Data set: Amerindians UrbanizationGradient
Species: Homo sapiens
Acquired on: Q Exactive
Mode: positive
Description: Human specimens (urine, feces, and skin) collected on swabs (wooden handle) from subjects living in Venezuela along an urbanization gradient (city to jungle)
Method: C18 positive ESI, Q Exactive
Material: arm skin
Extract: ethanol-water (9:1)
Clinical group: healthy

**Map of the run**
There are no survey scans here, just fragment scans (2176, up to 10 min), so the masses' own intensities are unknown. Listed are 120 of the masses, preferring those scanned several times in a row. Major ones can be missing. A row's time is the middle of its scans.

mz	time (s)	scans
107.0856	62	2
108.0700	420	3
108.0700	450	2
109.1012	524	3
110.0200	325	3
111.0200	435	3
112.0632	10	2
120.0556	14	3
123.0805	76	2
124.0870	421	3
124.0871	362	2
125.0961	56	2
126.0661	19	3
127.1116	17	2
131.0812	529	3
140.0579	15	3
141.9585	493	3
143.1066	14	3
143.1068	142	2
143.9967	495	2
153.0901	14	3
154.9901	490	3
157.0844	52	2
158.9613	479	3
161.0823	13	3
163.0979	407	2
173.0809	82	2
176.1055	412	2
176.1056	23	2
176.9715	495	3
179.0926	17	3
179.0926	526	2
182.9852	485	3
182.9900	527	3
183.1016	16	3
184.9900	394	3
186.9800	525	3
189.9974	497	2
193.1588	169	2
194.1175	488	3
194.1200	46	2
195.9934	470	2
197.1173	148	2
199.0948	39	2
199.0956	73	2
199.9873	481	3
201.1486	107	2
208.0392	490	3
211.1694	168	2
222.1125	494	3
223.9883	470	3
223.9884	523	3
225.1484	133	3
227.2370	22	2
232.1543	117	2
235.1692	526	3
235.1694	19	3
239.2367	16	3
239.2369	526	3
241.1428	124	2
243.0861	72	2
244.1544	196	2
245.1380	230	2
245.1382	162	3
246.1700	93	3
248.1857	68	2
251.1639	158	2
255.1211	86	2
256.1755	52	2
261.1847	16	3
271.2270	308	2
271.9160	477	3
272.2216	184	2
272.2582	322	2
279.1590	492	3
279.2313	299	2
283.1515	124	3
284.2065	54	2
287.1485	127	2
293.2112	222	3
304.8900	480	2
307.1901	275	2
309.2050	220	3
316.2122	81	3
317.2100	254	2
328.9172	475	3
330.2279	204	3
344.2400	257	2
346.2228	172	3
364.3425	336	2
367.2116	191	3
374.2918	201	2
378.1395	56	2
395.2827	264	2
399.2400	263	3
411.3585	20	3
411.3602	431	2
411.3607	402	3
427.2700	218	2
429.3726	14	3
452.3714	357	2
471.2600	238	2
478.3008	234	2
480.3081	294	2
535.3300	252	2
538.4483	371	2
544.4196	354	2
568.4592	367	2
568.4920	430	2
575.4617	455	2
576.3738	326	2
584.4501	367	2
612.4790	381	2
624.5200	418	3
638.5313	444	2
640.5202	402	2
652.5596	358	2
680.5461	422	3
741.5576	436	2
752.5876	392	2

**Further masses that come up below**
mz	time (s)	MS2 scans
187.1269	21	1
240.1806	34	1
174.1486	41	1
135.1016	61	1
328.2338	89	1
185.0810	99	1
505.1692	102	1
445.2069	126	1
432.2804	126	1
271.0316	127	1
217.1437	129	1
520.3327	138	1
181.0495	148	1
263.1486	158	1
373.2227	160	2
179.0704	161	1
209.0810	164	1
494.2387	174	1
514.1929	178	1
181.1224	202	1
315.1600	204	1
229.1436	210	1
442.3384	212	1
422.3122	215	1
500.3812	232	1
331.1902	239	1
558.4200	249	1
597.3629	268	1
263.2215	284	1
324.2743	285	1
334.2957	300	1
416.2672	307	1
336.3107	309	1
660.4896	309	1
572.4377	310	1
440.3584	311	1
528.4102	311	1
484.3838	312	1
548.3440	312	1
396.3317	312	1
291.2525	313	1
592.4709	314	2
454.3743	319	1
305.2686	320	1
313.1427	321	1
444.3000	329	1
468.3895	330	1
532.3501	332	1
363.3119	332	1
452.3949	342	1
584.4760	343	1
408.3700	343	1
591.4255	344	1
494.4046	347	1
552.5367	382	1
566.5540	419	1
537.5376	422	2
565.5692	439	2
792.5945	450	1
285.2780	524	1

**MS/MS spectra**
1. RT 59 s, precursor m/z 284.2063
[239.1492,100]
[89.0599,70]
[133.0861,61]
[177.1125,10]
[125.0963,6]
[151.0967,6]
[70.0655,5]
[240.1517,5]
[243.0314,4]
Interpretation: Tentatively 3,6,9,12,15-Pentaoxaheptadecan-1-ol, CCOCCOCCOCCOCCOCCO (C12H26O6, [M+NH4]+). Class: Organooxygen compounds.
Ranked candidates for C12H26O6 [M+NH4]+:
3,6,9,12,15-Pentaoxaheptadecan-1-ol, CCOCCOCCOCCOCCOCCO, p=0.54
something else, p=0.46
Peak assignments:
239.1492 C10H23O6+
151.0967 C6H15O4+
89.0599 C4H9O2+

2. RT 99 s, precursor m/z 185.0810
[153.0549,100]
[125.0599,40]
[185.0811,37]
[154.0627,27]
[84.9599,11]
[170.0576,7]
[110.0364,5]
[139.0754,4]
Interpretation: Putatively 3,4,5-Trimethoxyphenol (C9H12O4, [M+H]+): COc1cc(O)cc(OC)c1OC. Class: Benzenoids / Phenols.
Peak assignments:
185.0811 precursor
154.0627 C8H10O3+•
153.0549 C8H9O3+
125.0599 C7H9O2+

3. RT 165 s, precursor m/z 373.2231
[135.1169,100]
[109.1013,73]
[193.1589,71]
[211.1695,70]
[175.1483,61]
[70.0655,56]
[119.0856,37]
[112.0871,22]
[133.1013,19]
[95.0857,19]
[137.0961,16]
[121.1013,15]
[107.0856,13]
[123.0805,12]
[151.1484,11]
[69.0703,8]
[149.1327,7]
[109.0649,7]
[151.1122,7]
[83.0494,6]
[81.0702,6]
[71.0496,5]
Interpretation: Level 2: C19H32O7 | [M+H]+ | CC1=C(CCC(C)OC2OC(CO)C(O)C(O)C2O)C(C)(C)CC(=O)C1 Ambiguous: 3,5,5-Trimethyl-4-[3-(beta-D-glucopyranosyloxy)butyl]-2-cyclohexene-1-one (CC1=CC(=O)CC(C)(C)C1CCC(C)OC1OC(CO)C(O)C(O)C1O) fits too.
Peak assignments:
211.1695 C13H23O2+
193.1589 C13H21O+
175.1483 C13H19+
151.1484 C11H19+
151.1122 C10H15O+
149.1327 C11H17+
137.0961 C9H13O+
135.1169 C10H15+
119.0856 C9H11+
109.1013 C8H13+
109.0649 C7H9O+
107.0856 C8H11+
95.0857 C7H11+
83.0494 C5H7O+
81.0702 C6H9+

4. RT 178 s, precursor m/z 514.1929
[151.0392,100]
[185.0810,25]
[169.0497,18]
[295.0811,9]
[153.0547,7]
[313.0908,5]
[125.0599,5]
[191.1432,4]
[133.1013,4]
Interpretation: [M+NH4]+ of C23H28O12; a weak lead is COc1cc(C(=O)OCC2OC(Oc3cc(OC)c(OC)c(OC)c3)C(O)C(O)C2O)ccc1O or something close to it.
Ranked candidates for C23H28O12 [M+NH4]+:
COc1cc(C(=O)OCC2OC(Oc3cc(OC)c(OC)c(OC)c3)C(O)C(O)C2O)ccc1O, p=0.30
something else, p=0.70
Peak assignments:
295.0811 C14H15O7+
191.1432 C13H19O+
185.0810 C9H13O4+
169.0497 C8H9O4+
153.0547 C8H9O3+
151.0392 C8H7O3+
125.0599 C7H9O2+

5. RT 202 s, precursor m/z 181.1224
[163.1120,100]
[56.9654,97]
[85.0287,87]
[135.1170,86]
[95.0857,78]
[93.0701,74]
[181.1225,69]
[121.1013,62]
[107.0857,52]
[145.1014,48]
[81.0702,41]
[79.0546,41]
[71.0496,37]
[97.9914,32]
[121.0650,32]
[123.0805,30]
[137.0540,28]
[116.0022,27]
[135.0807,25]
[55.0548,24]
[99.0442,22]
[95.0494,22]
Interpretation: [M+H]+ of C11H16O2; a weak lead is Dihydroactinidiolide, CC1(C)CCCC2(C)OC(=O)C=C12 or something close to it.
Ranked candidates for C11H16O2 [M+H]+:
Dihydroactinidiolide, CC1(C)CCCC2(C)OC(=O)C=C12, p=0.15
6,6,8-trimethyl-2-oxabicyclo[3.3.1]non-7-en-3-one, CC1=CC(C)(C)C2CC(=O)OC1C2, p=0.03
5-(but-3-en-1-yl)-3-propylfuran-2(5H)-one, C=CCCC1C=C(CCC)C(=O)O1, p=0.03
something else, p=0.79
Peak assignments:
181.1225 precursor
163.1120 C11H15O+
145.1014 C11H13+
135.1170 C10H15+
135.0807 C9H11O+
121.0650 C8H9O+
107.0857 C8H11+
99.0442 C5H7O2+
95.0857 C7H11+
95.0494 C6H7O+
93.0701 C7H9+
85.0287 C4H5O2+
81.0702 C6H9+
79.0546 C6H7+
71.0496 C4H7O+
55.0548 C4H7+

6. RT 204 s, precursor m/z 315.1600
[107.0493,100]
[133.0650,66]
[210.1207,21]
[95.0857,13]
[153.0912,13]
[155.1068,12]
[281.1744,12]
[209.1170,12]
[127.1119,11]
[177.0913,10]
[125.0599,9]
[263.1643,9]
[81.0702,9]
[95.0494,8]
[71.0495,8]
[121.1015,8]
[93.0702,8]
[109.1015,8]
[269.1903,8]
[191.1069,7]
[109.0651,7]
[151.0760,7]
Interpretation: Tentatively Platyphyllonol, O=C(CCc1ccc(O)cc1)CC(O)CCc1ccc(O)cc1 (C19H22O4, [M+H]+).
Ranked candidates for C19H22O4 [M+H]+:
Platyphyllonol, O=C(CCc1ccc(O)cc1)CC(O)CCc1ccc(O)cc1, p=0.51
something else, p=0.49
Peak assignments:
209.1170 C12H17O3+
191.1069 C12H15O2+
177.0913 C11H13O2+
155.1068 C9H15O2+
153.0912 C9H13O2+
151.0760 C9H11O2+
133.0650 C9H9O+
127.1119 C8H15O+
125.0599 C7H9O2+
109.1015 C8H13+
109.0651 C7H9O+
107.0493 C7H7O+
95.0857 C7H11+
95.0494 C6H7O+
93.0702 C7H9+
81.0702 C6H9+
71.0495 C4H7O+

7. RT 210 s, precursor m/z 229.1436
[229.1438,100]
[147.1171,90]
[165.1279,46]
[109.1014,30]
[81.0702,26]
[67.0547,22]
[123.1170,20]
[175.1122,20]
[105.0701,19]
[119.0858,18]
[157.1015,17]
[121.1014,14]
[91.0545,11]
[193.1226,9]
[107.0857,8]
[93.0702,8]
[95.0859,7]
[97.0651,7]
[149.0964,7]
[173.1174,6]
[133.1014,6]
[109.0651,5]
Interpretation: [M+H]+ of C12H20O4. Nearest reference: FA 12:2;O2; the fit is partial. (fatty acid).
Peak assignments:
229.1438 precursor
193.1226 C12H17O2+
175.1122 C12H15O+
165.1279 C11H17O+
157.1015 C12H13+
147.1171 C11H15+
123.1170 C9H15+
119.0858 C9H11+
109.1014 C8H13+
109.0651 C7H9O+
107.0857 C8H11+
105.0701 C8H9+
97.0651 C6H9O+
95.0859 C7H11+
93.0702 C7H9+
91.0545 C7H7+
81.0702 C6H9+
67.0547 C5H7+

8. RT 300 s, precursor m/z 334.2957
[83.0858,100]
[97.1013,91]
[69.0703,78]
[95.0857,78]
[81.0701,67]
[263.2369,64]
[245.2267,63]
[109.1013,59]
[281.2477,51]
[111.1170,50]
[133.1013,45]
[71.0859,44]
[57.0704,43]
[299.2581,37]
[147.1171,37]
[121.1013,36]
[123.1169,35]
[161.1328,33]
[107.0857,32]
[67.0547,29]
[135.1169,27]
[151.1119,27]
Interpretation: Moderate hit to 9,10-Dihydroxystearic acid, CCCCCCCCC(O)C(O)CCCCCCCC(=O)O; C18H36O4 as [M+NH4]+. The formula is firmer than the structure. In shorthand, FA 18:0;O2. Chain isomers are possible. Class: Lipids and lipid-like molecules / Fatty Acyls.
Peak assignments:
299.2581 C18H35O3+
281.2477 C18H33O2+
263.2369 C18H31O+
245.2267 C18H29+
109.1013 C8H13+
97.1013 C7H13+
95.0857 C7H11+
83.0858 C6H11+
81.0701 C6H9+
71.0859 C5H11+
69.0703 C5H9+
67.0547 C5H7+
57.0704 C4H9+

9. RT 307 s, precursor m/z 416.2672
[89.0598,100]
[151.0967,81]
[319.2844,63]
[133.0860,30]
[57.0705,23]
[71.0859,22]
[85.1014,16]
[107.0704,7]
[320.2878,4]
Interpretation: [M+NH4]+ of C18H38O7S; a weak lead is 2-[2-(2-dodecoxyethoxy)ethoxy]ethyl hydrogen sulfate, CCCCCCCCCCCCOCCOCCOCCOS(=O)(=O)O or something close to it. Class: Organic sulfuric acids and derivatives.
Peak assignments:
319.2844 C18H39O4+
151.0967 C6H15O4+
107.0704 C4H11O3+
89.0598 C4H9O2+
85.1014 C6H13+
71.0859 C5H11+
57.0705 C4H9+

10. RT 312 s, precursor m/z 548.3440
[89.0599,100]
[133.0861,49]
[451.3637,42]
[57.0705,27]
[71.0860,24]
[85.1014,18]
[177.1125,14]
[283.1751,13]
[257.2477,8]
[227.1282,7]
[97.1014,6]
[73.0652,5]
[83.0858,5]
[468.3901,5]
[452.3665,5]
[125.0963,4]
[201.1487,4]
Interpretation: [M+NH4]+ of C24H50O10S; a weak lead is CCCCCCCCCCCCOCCOCCOCCOCCOCCOCCOS(=O)(=O)O or something close to it. Class: Organic sulfuric acids and derivatives.
Peak assignments:
451.3637 C24H51O7+
283.1751 C12H27O7+
257.2477 C16H33O2+
227.1282 C12H19O4+
201.1487 C11H21O3+
177.1125 C8H17O4+
97.1014 C7H13+
89.0599 C4H9O2+
85.1014 C6H13+
83.0858 C6H11+
73.0652 C4H9O+
71.0860 C5H11+
57.0705 C4H9+

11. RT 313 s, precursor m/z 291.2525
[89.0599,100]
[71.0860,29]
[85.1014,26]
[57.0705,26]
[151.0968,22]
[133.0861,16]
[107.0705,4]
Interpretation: [M+H]+ of C16H34O4; a weak lead is 2-[2-(2-decoxyethoxy)ethoxy]ethanol, CCCCCCCCCCOCCOCCOCCO or something close to it. Class: Organooxygen compounds.
Peak assignments:
151.0968 C6H15O4+
107.0705 C4H11O3+
85.1014 C6H13+
71.0860 C5H11+
57.0705 C4H9+

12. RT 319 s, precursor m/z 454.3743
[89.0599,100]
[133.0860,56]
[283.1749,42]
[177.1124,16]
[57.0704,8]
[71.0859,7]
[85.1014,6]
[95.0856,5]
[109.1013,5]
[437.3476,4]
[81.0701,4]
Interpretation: [M+NH4]+ of C23H48O7; a weak lead is CCCCCCCCCCCOCCOCCOCCOCCOCCOCCO or something close to it. Class: Organooxygen compounds.
Peak assignments:
437.3476 C23H49O7+
283.1749 C12H27O7+
177.1124 C8H17O4+
109.1013 C8H13+
95.0856 C7H11+
89.0599 C4H9O2+
85.1014 C6H13+
81.0701 C6H9+
71.0859 C5H11+
57.0704 C4H9+

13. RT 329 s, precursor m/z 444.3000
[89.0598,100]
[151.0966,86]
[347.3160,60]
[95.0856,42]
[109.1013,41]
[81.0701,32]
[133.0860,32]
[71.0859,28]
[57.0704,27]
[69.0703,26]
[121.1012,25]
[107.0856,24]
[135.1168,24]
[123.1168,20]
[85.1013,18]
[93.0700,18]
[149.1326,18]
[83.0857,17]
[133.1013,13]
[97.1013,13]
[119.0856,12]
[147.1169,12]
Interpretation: [M+NH4]+ of C20H42O7S; a weak lead is 2-[2-(2-tetradecoxyethoxy)ethoxy]ethyl hydrogen sulfate, CCCCCCCCCCCCCCOCCOCCOCCOS(=O)(=O)O or something close to it.
Peak assignments:
347.3160 C20H43O4+
151.0966 C6H15O4+
149.1326 C11H17+
147.1169 C11H15+
135.1168 C10H15+
123.1168 C9H15+
119.0856 C9H11+
109.1013 C8H13+
107.0856 C8H11+
97.1013 C7H13+
95.0856 C7H11+
93.0700 C7H9+
89.0598 C4H9O2+
85.1013 C6H13+
83.0857 C6H11+
81.0701 C6H9+
71.0859 C5H11+
69.0703 C5H9+
57.0704 C4H9+

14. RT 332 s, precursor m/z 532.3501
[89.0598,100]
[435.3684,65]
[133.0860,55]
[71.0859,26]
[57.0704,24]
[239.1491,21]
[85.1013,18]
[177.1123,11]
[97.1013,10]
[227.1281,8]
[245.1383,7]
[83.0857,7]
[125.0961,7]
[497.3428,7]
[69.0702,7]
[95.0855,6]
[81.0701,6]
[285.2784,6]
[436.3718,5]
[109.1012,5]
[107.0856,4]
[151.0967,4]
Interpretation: [M+NH4]+ of C24H50O9S; a weak lead is CCCCCCCCCCCCCCOCCOCCOCCOCCOCCOS(=O)(=O)O or something close to it. Class: Organic sulfuric acids and derivatives.
Peak assignments:
435.3684 C24H51O6+
285.2784 C18H37O2+
245.1383 C12H21O5+
239.1491 C10H23O6+
227.1281 C12H19O4+
177.1123 C8H17O4+
151.0967 C6H15O4+
109.1012 C8H13+
107.0856 C8H11+
97.1013 C7H13+
95.0855 C7H11+
89.0598 C4H9O2+
85.1013 C6H13+
83.0857 C6H11+
81.0701 C6H9+
71.0859 C5H11+
69.0702 C5H9+
57.0704 C4H9+

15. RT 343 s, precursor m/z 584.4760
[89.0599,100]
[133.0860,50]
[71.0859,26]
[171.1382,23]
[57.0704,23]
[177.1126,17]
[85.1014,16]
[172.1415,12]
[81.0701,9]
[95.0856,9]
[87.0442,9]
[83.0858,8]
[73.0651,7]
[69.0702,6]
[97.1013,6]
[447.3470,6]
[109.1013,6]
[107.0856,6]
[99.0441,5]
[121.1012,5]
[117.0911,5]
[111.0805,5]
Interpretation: [M+NH4]+ of C30H62O9; a weak lead is CCCCCCCCCCCCCCOCCOCCOCCOCCOCCOCCOCCOCCO or something close to it. Class: Organooxygen compounds.
Peak assignments:
177.1126 C8H17O4+
171.1382 C10H19O2+
117.0911 C6H13O2+
111.0805 C7H11O+
109.1013 C8H13+
107.0856 C8H11+
99.0441 C5H7O2+
97.1013 C7H13+
95.0856 C7H11+
89.0599 C4H9O2+
87.0442 C4H7O2+
85.1014 C6H13+
83.0858 C6H11+
81.0701 C6H9+
73.0651 C4H9O+
71.0859 C5H11+
69.0702 C5H9+
57.0704 C4H9+

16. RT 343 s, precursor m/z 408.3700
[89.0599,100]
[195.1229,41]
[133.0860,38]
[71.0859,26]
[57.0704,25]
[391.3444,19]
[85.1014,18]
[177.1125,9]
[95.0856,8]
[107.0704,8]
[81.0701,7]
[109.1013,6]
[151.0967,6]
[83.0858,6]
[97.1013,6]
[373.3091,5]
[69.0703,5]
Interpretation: [M+NH4]+ of C22H46O5; a weak lead is 2-[2-[2-(2-tetradecoxyethoxy)ethoxy]ethoxy]ethanol, CCCCCCCCCCCCCCOCCOCCOCCOCCO or something close to it. Class: Organooxygen compounds.
Peak assignments:
195.1229 C8H19O5+
151.0967 C6H15O4+
109.1013 C8H13+
107.0704 C4H11O3+
97.1013 C7H13+
95.0856 C7H11+
85.1014 C6H13+
83.0858 C6H11+
81.0701 C6H9+
71.0859 C5H11+
69.0703 C5H9+
57.0704 C4H9+

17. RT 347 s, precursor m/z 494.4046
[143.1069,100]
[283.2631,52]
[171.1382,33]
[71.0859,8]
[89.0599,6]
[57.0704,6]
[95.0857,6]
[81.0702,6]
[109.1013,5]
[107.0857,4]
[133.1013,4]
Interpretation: [M+NH4]+ of C26H52O7; a weak lead is CCCCCCCCCCCCCCCC(=O)OCCOCCOCCOCCOCCO or something close to it. Class: Fatty Acyls.
Peak assignments:
171.1382 C10H19O2+
143.1069 C8H15O2+
109.1013 C8H13+
107.0857 C8H11+
95.0857 C7H11+
81.0702 C6H9+
71.0859 C5H11+
57.0704 C4H9+

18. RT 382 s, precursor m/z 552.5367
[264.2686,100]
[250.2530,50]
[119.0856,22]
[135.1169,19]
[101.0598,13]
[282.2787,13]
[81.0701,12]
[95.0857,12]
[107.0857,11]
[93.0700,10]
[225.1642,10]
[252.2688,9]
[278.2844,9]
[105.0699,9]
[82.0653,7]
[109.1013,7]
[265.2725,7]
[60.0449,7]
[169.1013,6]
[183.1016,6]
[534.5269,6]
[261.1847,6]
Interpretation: [M+H]+ of Cer 35:1;O2, C35H69NO3 (rule-based lipid annotation).
Peak assignments:
534.5269 C35H68NO2+
282.2787 C18H36NO+
278.2844 C19H36N+
264.2686 C18H34N+
252.2688 C17H34N+
250.2530 C17H32N+
183.1016 C10H15O3+
135.1169 C10H15+
119.0856 C9H11+
109.1013 C8H13+
107.0857 C8H11+
105.0699 C8H9+
101.0598 C5H9O2+
95.0857 C7H11+
93.0700 C7H9+
82.0653 C5H8N+
81.0701 C6H9+
60.0449 C2H6NO+

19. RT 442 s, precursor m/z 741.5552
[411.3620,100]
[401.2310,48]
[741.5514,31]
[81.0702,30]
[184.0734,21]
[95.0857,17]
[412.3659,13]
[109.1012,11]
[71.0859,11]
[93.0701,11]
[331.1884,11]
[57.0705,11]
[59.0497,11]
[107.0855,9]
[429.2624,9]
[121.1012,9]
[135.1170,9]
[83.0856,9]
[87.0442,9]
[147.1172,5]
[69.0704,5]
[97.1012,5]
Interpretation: A weak lead: SM 34:1;O3, C39H79N2O7P, [M+Na]+. This ion alone may not settle the call.
Peak assignments:
741.5514 precursor
147.1172 C11H15+
135.1170 C10H15+
109.1012 C8H13+
107.0855 C8H11+
97.1012 C7H13+
95.0857 C7H11+
93.0701 C7H9+
87.0442 C4H7O2+
83.0856 C6H11+
81.0702 C6H9+
71.0859 C5H11+
69.0704 C5H9+
59.0497 C3H7O+
57.0705 C4H9+

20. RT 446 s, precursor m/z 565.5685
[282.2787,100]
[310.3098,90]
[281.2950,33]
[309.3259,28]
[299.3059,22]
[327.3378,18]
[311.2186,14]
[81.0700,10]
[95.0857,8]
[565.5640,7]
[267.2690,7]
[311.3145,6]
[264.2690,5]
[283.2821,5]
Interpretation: [M+H]+ of C36H72N2O2; probably N-[2-(hexadecanoylamino)ethyl]octadecanamide, CCCCCCCCCCCCCCCCCC(=O)NCCNC(=O)CCCCCCCCCCCCCCC or a near isomer.
Peak assignments:
565.5640 precursor
327.3378 C20H43N2O+
310.3098 C20H40NO+
309.3259 C20H41N2+
299.3059 C18H39N2O+
282.2787 C18H36NO+
281.2950 C18H37N2+
267.2690 C18H35O+
264.2690 C18H34N+
95.0857 C7H11+
81.0700 C6H9+

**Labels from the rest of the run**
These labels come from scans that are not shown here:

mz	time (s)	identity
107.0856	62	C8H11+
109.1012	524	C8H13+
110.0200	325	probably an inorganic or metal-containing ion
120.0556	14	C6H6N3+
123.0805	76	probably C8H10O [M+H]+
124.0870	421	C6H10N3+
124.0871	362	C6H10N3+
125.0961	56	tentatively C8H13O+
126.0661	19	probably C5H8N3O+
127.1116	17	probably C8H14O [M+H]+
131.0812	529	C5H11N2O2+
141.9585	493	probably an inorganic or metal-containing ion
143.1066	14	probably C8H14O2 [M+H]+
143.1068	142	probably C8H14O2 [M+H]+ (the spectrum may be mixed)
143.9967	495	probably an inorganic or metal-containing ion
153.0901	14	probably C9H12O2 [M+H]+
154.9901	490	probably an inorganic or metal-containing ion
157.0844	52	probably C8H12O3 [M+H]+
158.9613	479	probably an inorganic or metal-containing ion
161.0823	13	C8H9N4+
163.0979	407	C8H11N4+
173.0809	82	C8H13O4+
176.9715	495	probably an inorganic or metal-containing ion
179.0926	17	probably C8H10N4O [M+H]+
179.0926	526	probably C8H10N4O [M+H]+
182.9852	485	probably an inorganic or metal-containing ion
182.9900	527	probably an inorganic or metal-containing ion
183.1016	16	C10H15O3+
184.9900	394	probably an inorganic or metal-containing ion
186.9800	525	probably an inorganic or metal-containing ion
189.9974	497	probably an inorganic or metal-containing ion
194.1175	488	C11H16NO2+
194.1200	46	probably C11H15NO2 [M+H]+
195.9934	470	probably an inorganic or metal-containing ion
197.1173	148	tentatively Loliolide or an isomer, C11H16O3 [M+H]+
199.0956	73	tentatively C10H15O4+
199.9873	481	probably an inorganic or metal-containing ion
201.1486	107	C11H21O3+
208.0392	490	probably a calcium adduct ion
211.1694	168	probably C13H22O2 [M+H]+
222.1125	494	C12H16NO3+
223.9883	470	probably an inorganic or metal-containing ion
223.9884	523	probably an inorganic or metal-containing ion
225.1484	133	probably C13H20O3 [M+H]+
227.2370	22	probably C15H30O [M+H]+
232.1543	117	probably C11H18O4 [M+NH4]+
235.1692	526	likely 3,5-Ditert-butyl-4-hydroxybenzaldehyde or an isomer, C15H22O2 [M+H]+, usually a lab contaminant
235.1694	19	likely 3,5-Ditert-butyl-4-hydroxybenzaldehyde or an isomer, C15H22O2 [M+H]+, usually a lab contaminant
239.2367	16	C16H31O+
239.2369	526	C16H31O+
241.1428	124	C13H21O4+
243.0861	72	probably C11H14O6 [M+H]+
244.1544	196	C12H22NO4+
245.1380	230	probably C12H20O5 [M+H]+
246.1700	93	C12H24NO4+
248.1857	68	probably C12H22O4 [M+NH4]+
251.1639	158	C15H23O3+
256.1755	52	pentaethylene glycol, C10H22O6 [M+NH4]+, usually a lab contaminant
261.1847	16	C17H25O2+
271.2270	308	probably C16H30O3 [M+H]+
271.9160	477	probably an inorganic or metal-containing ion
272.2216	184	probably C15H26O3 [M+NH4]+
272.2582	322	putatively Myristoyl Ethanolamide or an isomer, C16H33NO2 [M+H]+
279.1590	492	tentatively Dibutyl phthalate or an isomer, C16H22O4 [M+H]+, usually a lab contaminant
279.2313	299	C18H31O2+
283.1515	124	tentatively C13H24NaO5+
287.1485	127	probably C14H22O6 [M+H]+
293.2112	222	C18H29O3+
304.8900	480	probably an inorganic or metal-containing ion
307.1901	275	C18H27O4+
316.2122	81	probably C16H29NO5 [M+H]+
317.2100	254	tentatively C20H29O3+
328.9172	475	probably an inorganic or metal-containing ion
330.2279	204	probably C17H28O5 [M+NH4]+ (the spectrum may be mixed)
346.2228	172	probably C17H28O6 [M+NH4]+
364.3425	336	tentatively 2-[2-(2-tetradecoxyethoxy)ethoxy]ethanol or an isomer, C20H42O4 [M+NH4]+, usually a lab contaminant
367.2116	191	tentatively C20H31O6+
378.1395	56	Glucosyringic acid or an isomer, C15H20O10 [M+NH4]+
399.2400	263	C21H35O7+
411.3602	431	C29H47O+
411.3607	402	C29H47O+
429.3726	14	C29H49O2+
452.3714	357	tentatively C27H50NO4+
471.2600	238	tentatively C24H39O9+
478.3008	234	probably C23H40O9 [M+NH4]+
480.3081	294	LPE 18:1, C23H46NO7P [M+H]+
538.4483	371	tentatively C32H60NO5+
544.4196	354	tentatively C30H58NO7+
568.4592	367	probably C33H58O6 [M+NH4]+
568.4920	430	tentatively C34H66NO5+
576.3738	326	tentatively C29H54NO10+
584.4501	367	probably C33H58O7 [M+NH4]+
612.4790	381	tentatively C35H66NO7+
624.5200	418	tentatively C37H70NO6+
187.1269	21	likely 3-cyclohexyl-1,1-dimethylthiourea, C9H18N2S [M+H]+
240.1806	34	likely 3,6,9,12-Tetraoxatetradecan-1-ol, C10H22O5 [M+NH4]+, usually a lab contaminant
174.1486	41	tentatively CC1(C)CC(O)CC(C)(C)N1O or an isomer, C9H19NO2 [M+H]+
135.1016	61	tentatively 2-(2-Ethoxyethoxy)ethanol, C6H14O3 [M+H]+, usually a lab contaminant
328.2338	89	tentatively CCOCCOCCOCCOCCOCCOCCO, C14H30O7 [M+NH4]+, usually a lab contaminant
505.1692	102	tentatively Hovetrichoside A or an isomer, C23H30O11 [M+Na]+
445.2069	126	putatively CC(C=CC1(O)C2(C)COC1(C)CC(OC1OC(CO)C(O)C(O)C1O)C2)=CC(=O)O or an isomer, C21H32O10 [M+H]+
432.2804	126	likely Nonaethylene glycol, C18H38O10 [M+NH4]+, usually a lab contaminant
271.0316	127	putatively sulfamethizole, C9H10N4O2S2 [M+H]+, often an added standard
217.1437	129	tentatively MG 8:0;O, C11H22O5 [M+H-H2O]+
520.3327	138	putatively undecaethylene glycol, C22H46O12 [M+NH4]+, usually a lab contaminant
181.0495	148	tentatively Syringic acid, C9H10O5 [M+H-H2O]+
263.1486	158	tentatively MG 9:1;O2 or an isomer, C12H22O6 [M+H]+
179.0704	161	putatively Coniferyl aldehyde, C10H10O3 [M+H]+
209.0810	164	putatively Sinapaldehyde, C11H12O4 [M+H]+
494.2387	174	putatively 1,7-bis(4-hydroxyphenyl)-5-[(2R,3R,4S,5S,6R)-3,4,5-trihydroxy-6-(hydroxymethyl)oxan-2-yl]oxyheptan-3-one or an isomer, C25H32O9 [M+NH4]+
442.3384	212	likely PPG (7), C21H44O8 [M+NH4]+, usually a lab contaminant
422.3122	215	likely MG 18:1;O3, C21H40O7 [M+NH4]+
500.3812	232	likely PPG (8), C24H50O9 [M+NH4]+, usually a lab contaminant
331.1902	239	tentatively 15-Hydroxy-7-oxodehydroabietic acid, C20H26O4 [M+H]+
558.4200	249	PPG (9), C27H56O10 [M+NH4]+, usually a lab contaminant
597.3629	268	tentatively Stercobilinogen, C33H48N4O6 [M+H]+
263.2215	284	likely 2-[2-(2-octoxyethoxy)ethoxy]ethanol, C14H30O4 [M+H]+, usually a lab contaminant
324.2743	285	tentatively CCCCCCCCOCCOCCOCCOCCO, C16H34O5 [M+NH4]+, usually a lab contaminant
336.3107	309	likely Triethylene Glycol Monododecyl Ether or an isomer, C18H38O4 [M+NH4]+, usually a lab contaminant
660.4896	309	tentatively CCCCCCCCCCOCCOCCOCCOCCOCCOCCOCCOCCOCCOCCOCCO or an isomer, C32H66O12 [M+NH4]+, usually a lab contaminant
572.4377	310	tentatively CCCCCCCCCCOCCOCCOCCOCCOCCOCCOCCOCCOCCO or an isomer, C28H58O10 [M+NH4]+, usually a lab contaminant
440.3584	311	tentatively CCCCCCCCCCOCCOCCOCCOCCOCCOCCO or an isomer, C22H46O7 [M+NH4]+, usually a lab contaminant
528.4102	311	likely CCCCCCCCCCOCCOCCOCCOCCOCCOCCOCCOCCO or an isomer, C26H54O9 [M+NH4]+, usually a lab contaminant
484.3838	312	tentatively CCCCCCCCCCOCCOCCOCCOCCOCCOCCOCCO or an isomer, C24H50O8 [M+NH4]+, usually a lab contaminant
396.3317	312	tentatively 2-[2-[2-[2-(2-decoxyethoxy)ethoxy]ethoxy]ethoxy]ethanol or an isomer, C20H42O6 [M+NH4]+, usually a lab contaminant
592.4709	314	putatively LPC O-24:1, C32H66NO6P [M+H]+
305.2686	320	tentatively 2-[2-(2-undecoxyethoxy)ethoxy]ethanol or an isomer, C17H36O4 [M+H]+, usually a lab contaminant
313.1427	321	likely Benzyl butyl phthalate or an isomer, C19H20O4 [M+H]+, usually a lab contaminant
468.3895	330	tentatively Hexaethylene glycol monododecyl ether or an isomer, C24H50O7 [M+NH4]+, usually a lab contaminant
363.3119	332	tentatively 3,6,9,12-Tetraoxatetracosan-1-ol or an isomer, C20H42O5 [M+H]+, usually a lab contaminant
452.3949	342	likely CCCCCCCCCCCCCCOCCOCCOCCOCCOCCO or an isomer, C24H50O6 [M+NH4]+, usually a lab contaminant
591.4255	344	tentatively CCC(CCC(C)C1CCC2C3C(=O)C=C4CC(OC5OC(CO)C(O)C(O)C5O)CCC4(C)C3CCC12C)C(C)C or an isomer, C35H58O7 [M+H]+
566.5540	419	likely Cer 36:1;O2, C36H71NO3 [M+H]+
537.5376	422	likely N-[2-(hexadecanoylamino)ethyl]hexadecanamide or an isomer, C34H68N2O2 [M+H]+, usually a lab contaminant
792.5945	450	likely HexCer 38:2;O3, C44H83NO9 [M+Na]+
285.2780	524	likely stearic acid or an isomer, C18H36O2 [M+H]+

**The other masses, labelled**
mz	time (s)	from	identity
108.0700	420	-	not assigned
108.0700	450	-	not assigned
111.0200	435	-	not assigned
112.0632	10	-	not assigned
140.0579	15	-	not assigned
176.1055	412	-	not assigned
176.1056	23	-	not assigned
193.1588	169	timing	probably [M+H-H2O]+ of the molecule that gives 211.1694 (C13H22O2)
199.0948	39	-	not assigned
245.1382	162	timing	probably [M+H-H2O]+ of the molecule that gives 263.1486 (tentatively MG 9:1;O2 or an isomer)
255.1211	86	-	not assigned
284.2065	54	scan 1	tentatively 3,6,9,12,15-Pentaoxaheptadecan-1-ol, C12H26O6 [M+NH4]+, usually a lab contaminant
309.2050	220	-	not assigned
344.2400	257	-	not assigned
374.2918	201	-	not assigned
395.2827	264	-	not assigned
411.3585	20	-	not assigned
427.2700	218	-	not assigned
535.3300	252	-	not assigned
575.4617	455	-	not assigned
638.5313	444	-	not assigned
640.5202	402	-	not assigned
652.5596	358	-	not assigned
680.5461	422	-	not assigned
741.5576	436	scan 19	tentatively SM 34:1;O3, C39H79N2O7P [M+Na]+
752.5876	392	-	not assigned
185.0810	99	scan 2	putatively 3,4,5-Trimethoxyphenol, C9H12O4 [M+H]+
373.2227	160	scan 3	putatively CC1=C(CCC(C)OC2OC(CO)C(O)C(O)C2O)C(C)(C)CC(=O)C1 or an isomer, C19H32O7 [M+H]+
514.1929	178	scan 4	tentatively COc1cc(C(=O)OCC2OC(Oc3cc(OC)c(OC)c(OC)c3)C(O)C(O)C2O)ccc1O or an isomer, C23H28O12 [M+NH4]+
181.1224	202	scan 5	tentatively Dihydroactinidiolide or an isomer, C11H16O2 [M+H]+
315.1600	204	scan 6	tentatively Platyphyllonol, C19H22O4 [M+H]+
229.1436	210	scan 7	tentatively FA 12:2;O2 or an isomer, C12H20O4 [M+H]+
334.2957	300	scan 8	tentatively 9,10-Dihydroxystearic acid or an isomer, C18H36O4 [M+NH4]+
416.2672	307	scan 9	tentatively 2-[2-(2-dodecoxyethoxy)ethoxy]ethyl hydrogen sulfate or an isomer, C18H38O7S [M+NH4]+, usually a lab contaminant
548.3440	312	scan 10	tentatively CCCCCCCCCCCCOCCOCCOCCOCCOCCOCCOS(=O)(=O)O or an isomer, C24H50O10S [M+NH4]+, usually a lab contaminant
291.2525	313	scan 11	tentatively 2-[2-(2-decoxyethoxy)ethoxy]ethanol or an isomer, C16H34O4 [M+H]+, usually a lab contaminant
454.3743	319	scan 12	tentatively CCCCCCCCCCCOCCOCCOCCOCCOCCOCCO or an isomer, C23H48O7 [M+NH4]+, usually a lab contaminant
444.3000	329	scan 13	tentatively 2-[2-(2-tetradecoxyethoxy)ethoxy]ethyl hydrogen sulfate or an isomer, C20H42O7S [M+NH4]+, usually a lab contaminant
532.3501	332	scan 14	tentatively CCCCCCCCCCCCCCOCCOCCOCCOCCOCCOS(=O)(=O)O or an isomer, C24H50O9S [M+NH4]+, usually a lab contaminant
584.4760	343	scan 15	tentatively CCCCCCCCCCCCCCOCCOCCOCCOCCOCCOCCOCCOCCO or an isomer, C30H62O9 [M+NH4]+, usually a lab contaminant
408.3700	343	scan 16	tentatively 2-[2-[2-(2-tetradecoxyethoxy)ethoxy]ethoxy]ethanol or an isomer, C22H46O5 [M+NH4]+, usually a lab contaminant
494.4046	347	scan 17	tentatively CCCCCCCCCCCCCCCC(=O)OCCOCCOCCOCCOCCO or an isomer, C26H52O7 [M+NH4]+, usually a lab contaminant
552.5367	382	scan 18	Cer 35:1;O2, C35H69NO3 [M+H]+
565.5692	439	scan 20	likely N-[2-(hexadecanoylamino)ethyl]octadecanamide or an isomer, C36H72N2O2 [M+H]+, usually a lab contaminant

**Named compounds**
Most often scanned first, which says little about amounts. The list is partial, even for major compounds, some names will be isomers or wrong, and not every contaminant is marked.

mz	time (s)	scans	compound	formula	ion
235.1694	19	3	likely 3,5-Ditert-butyl-4-hydroxybenzaldehyde or an isomer, usually a lab contaminant	C15H22O2	[M+H]+
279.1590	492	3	tentatively Dibutyl phthalate or an isomer, usually a lab contaminant	C16H22O4	[M+H]+
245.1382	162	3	tentatively MG 9:1;O2 or an isomer	C12H22O6	probably [M+H-H2O]+
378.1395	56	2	Glucosyringic acid or an isomer	C15H20O10	[M+NH4]+
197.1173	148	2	tentatively Loliolide or an isomer	C11H16O3	[M+H]+
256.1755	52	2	pentaethylene glycol, usually a lab contaminant	C10H22O6	[M+NH4]+
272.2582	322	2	putatively Myristoyl Ethanolamide or an isomer	C16H33NO2	[M+H]+
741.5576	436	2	tentatively SM 34:1;O3	C39H79N2O7P	[M+Na]+
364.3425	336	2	tentatively 2-[2-(2-tetradecoxyethoxy)ethoxy]ethanol or an isomer, usually a lab contaminant	C20H42O4	[M+NH4]+
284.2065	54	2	tentatively 3,6,9,12,15-Pentaoxaheptadecan-1-ol, usually a lab contaminant	C12H26O6	[M+NH4]+
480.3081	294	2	LPE 18:1	C23H46NO7P	[M+H]+
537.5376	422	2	likely N-[2-(hexadecanoylamino)ethyl]hexadecanamide or an isomer, usually a lab contaminant	C34H68N2O2	[M+H]+
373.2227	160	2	putatively CC1=C(CCC(C)OC2OC(CO)C(O)C(O)C2O)C(C)(C)CC(=O)C1 or an isomer	C19H32O7	[M+H]+
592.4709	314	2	putatively LPC O-24:1	C32H66NO6P	[M+H]+
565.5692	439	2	likely N-[2-(hexadecanoylamino)ethyl]octadecanamide or an isomer, usually a lab contaminant	C36H72N2O2	[M+H]+
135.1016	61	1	tentatively 2-(2-Ethoxyethoxy)ethanol, usually a lab contaminant	C6H14O3	[M+H]+
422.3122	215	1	likely MG 18:1;O3	C21H40O7	[M+NH4]+
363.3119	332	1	tentatively 3,6,9,12-Tetraoxatetracosan-1-ol or an isomer, usually a lab contaminant	C20H42O5	[M+H]+
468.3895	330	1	tentatively Hexaethylene glycol monododecyl ether or an isomer, usually a lab contaminant	C24H50O7	[M+NH4]+
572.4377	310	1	tentatively CCCCCCCCCCOCCOCCOCCOCCOCCOCCOCCOCCOCCO or an isomer, usually a lab contaminant	C28H58O10	[M+NH4]+
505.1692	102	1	tentatively Hovetrichoside A or an isomer	C23H30O11	[M+Na]+
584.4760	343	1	tentatively CCCCCCCCCCCCCCOCCOCCOCCOCCOCCOCCOCCOCCO or an isomer, usually a lab contaminant	C30H62O9	[M+NH4]+
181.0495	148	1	tentatively Syringic acid	C9H10O5	[M+H-H2O]+
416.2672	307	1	tentatively 2-[2-(2-dodecoxyethoxy)ethoxy]ethyl hydrogen sulfate or an isomer, usually a lab contaminant	C18H38O7S	[M+NH4]+
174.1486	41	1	tentatively CC1(C)CC(O)CC(C)(C)N1O or an isomer	C9H19NO2	[M+H]+
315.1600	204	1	tentatively Platyphyllonol	C19H22O4	[M+H]+
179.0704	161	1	putatively Coniferyl aldehyde	C10H10O3	[M+H]+
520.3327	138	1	putatively undecaethylene glycol, usually a lab contaminant	C22H46O12	[M+NH4]+
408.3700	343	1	tentatively 2-[2-[2-(2-tetradecoxyethoxy)ethoxy]ethoxy]ethanol or an isomer, usually a lab contaminant	C22H46O5	[M+NH4]+
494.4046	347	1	tentatively CCCCCCCCCCCCCCCC(=O)OCCOCCOCCOCCOCCO or an isomer, usually a lab contaminant	C26H52O7	[M+NH4]+
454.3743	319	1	tentatively CCCCCCCCCCCOCCOCCOCCOCCOCCOCCO or an isomer, usually a lab contaminant	C23H48O7	[M+NH4]+
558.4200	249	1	PPG (9), usually a lab contaminant	C27H56O10	[M+NH4]+
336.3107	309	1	likely Triethylene Glycol Monododecyl Ether or an isomer, usually a lab contaminant	C18H38O4	[M+NH4]+
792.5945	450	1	likely HexCer 38:2;O3	C44H83NO9	[M+Na]+
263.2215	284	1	likely 2-[2-(2-octoxyethoxy)ethoxy]ethanol, usually a lab contaminant	C14H30O4	[M+H]+
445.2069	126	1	putatively CC(C=CC1(O)C2(C)COC1(C)CC(OC1OC(CO)C(O)C(O)C1O)C2)=CC(=O)O or an isomer	C21H32O10	[M+H]+
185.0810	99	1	putatively 3,4,5-Trimethoxyphenol	C9H12O4	[M+H]+
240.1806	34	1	likely 3,6,9,12-Tetraoxatetradecan-1-ol, usually a lab contaminant	C10H22O5	[M+NH4]+
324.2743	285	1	tentatively CCCCCCCCOCCOCCOCCOCCO, usually a lab contaminant	C16H34O5	[M+NH4]+
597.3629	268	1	tentatively Stercobilinogen	C33H48N4O6	[M+H]+
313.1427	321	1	likely Benzyl butyl phthalate or an isomer, usually a lab contaminant	C19H20O4	[M+H]+
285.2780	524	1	likely stearic acid or an isomer	C18H36O2	[M+H]+
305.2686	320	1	tentatively 2-[2-(2-undecoxyethoxy)ethoxy]ethanol or an isomer, usually a lab contaminant	C17H36O4	[M+H]+
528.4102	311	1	likely CCCCCCCCCCOCCOCCOCCOCCOCCOCCOCCOCCO or an isomer, usually a lab contaminant	C26H54O9	[M+NH4]+
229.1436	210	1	tentatively FA 12:2;O2 or an isomer	C12H20O4	[M+H]+
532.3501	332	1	tentatively CCCCCCCCCCCCCCOCCOCCOCCOCCOCCOS(=O)(=O)O or an isomer, usually a lab contaminant	C24H50O9S	[M+NH4]+
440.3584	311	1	tentatively CCCCCCCCCCOCCOCCOCCOCCOCCOCCO or an isomer, usually a lab contaminant	C22H46O7	[M+NH4]+
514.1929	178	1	tentatively COc1cc(C(=O)OCC2OC(Oc3cc(OC)c(OC)c(OC)c3)C(O)C(O)C2O)ccc1O or an isomer	C23H28O12	[M+NH4]+
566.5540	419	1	likely Cer 36:1;O2	C36H71NO3	[M+H]+
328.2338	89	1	tentatively CCOCCOCCOCCOCCOCCOCCO, usually a lab contaminant	C14H30O7	[M+NH4]+
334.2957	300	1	tentatively 9,10-Dihydroxystearic acid or an isomer	C18H36O4	[M+NH4]+
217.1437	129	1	tentatively MG 8:0;O	C11H22O5	[M+H-H2O]+
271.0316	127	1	putatively sulfamethizole, often an added standard	C9H10N4O2S2	[M+H]+
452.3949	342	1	likely CCCCCCCCCCCCCCOCCOCCOCCOCCOCCO or an isomer, usually a lab contaminant	C24H50O6	[M+NH4]+
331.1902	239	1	tentatively 15-Hydroxy-7-oxodehydroabietic acid	C20H26O4	[M+H]+
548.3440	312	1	tentatively CCCCCCCCCCCCOCCOCCOCCOCCOCCOCCOS(=O)(=O)O or an isomer, usually a lab contaminant	C24H50O10S	[M+NH4]+
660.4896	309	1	tentatively CCCCCCCCCCOCCOCCOCCOCCOCCOCCOCCOCCOCCOCCOCCO or an isomer, usually a lab contaminant	C32H66O12	[M+NH4]+
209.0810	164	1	putatively Sinapaldehyde	C11H12O4	[M+H]+
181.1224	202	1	tentatively Dihydroactinidiolide or an isomer	C11H16O2	[M+H]+
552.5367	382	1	Cer 35:1;O2	C35H69NO3	[M+H]+
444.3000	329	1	tentatively 2-[2-(2-tetradecoxyethoxy)ethoxy]ethyl hydrogen sulfate or an isomer, usually a lab contaminant	C20H42O7S	[M+NH4]+
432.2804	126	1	likely Nonaethylene glycol, usually a lab contaminant	C18H38O10	[M+NH4]+
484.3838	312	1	tentatively CCCCCCCCCCOCCOCCOCCOCCOCCOCCOCCO or an isomer, usually a lab contaminant	C24H50O8	[M+NH4]+
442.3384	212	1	likely PPG (7), usually a lab contaminant	C21H44O8	[M+NH4]+
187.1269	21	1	likely 3-cyclohexyl-1,1-dimethylthiourea	C9H18N2S	[M+H]+
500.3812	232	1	likely PPG (8), usually a lab contaminant	C24H50O9	[M+NH4]+
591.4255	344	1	tentatively CCC(CCC(C)C1CCC2C3C(=O)C=C4CC(OC5OC(CO)C(O)C(O)C5O)CCC4(C)C3CCC12C)C(C)C or an isomer	C35H58O7	[M+H]+
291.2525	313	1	tentatively 2-[2-(2-decoxyethoxy)ethoxy]ethanol or an isomer, usually a lab contaminant	C16H34O4	[M+H]+
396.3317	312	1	tentatively 2-[2-[2-[2-(2-decoxyethoxy)ethoxy]ethoxy]ethoxy]ethanol or an isomer, usually a lab contaminant	C20H42O6	[M+NH4]+
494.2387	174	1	putatively 1,7-bis(4-hydroxyphenyl)-5-[(2R,3R,4S,5S,6R)-3,4,5-trihydroxy-6-(hydroxymethyl)oxan-2-yl]oxyheptan-3-one or an isomer	C25H32O9	[M+NH4]+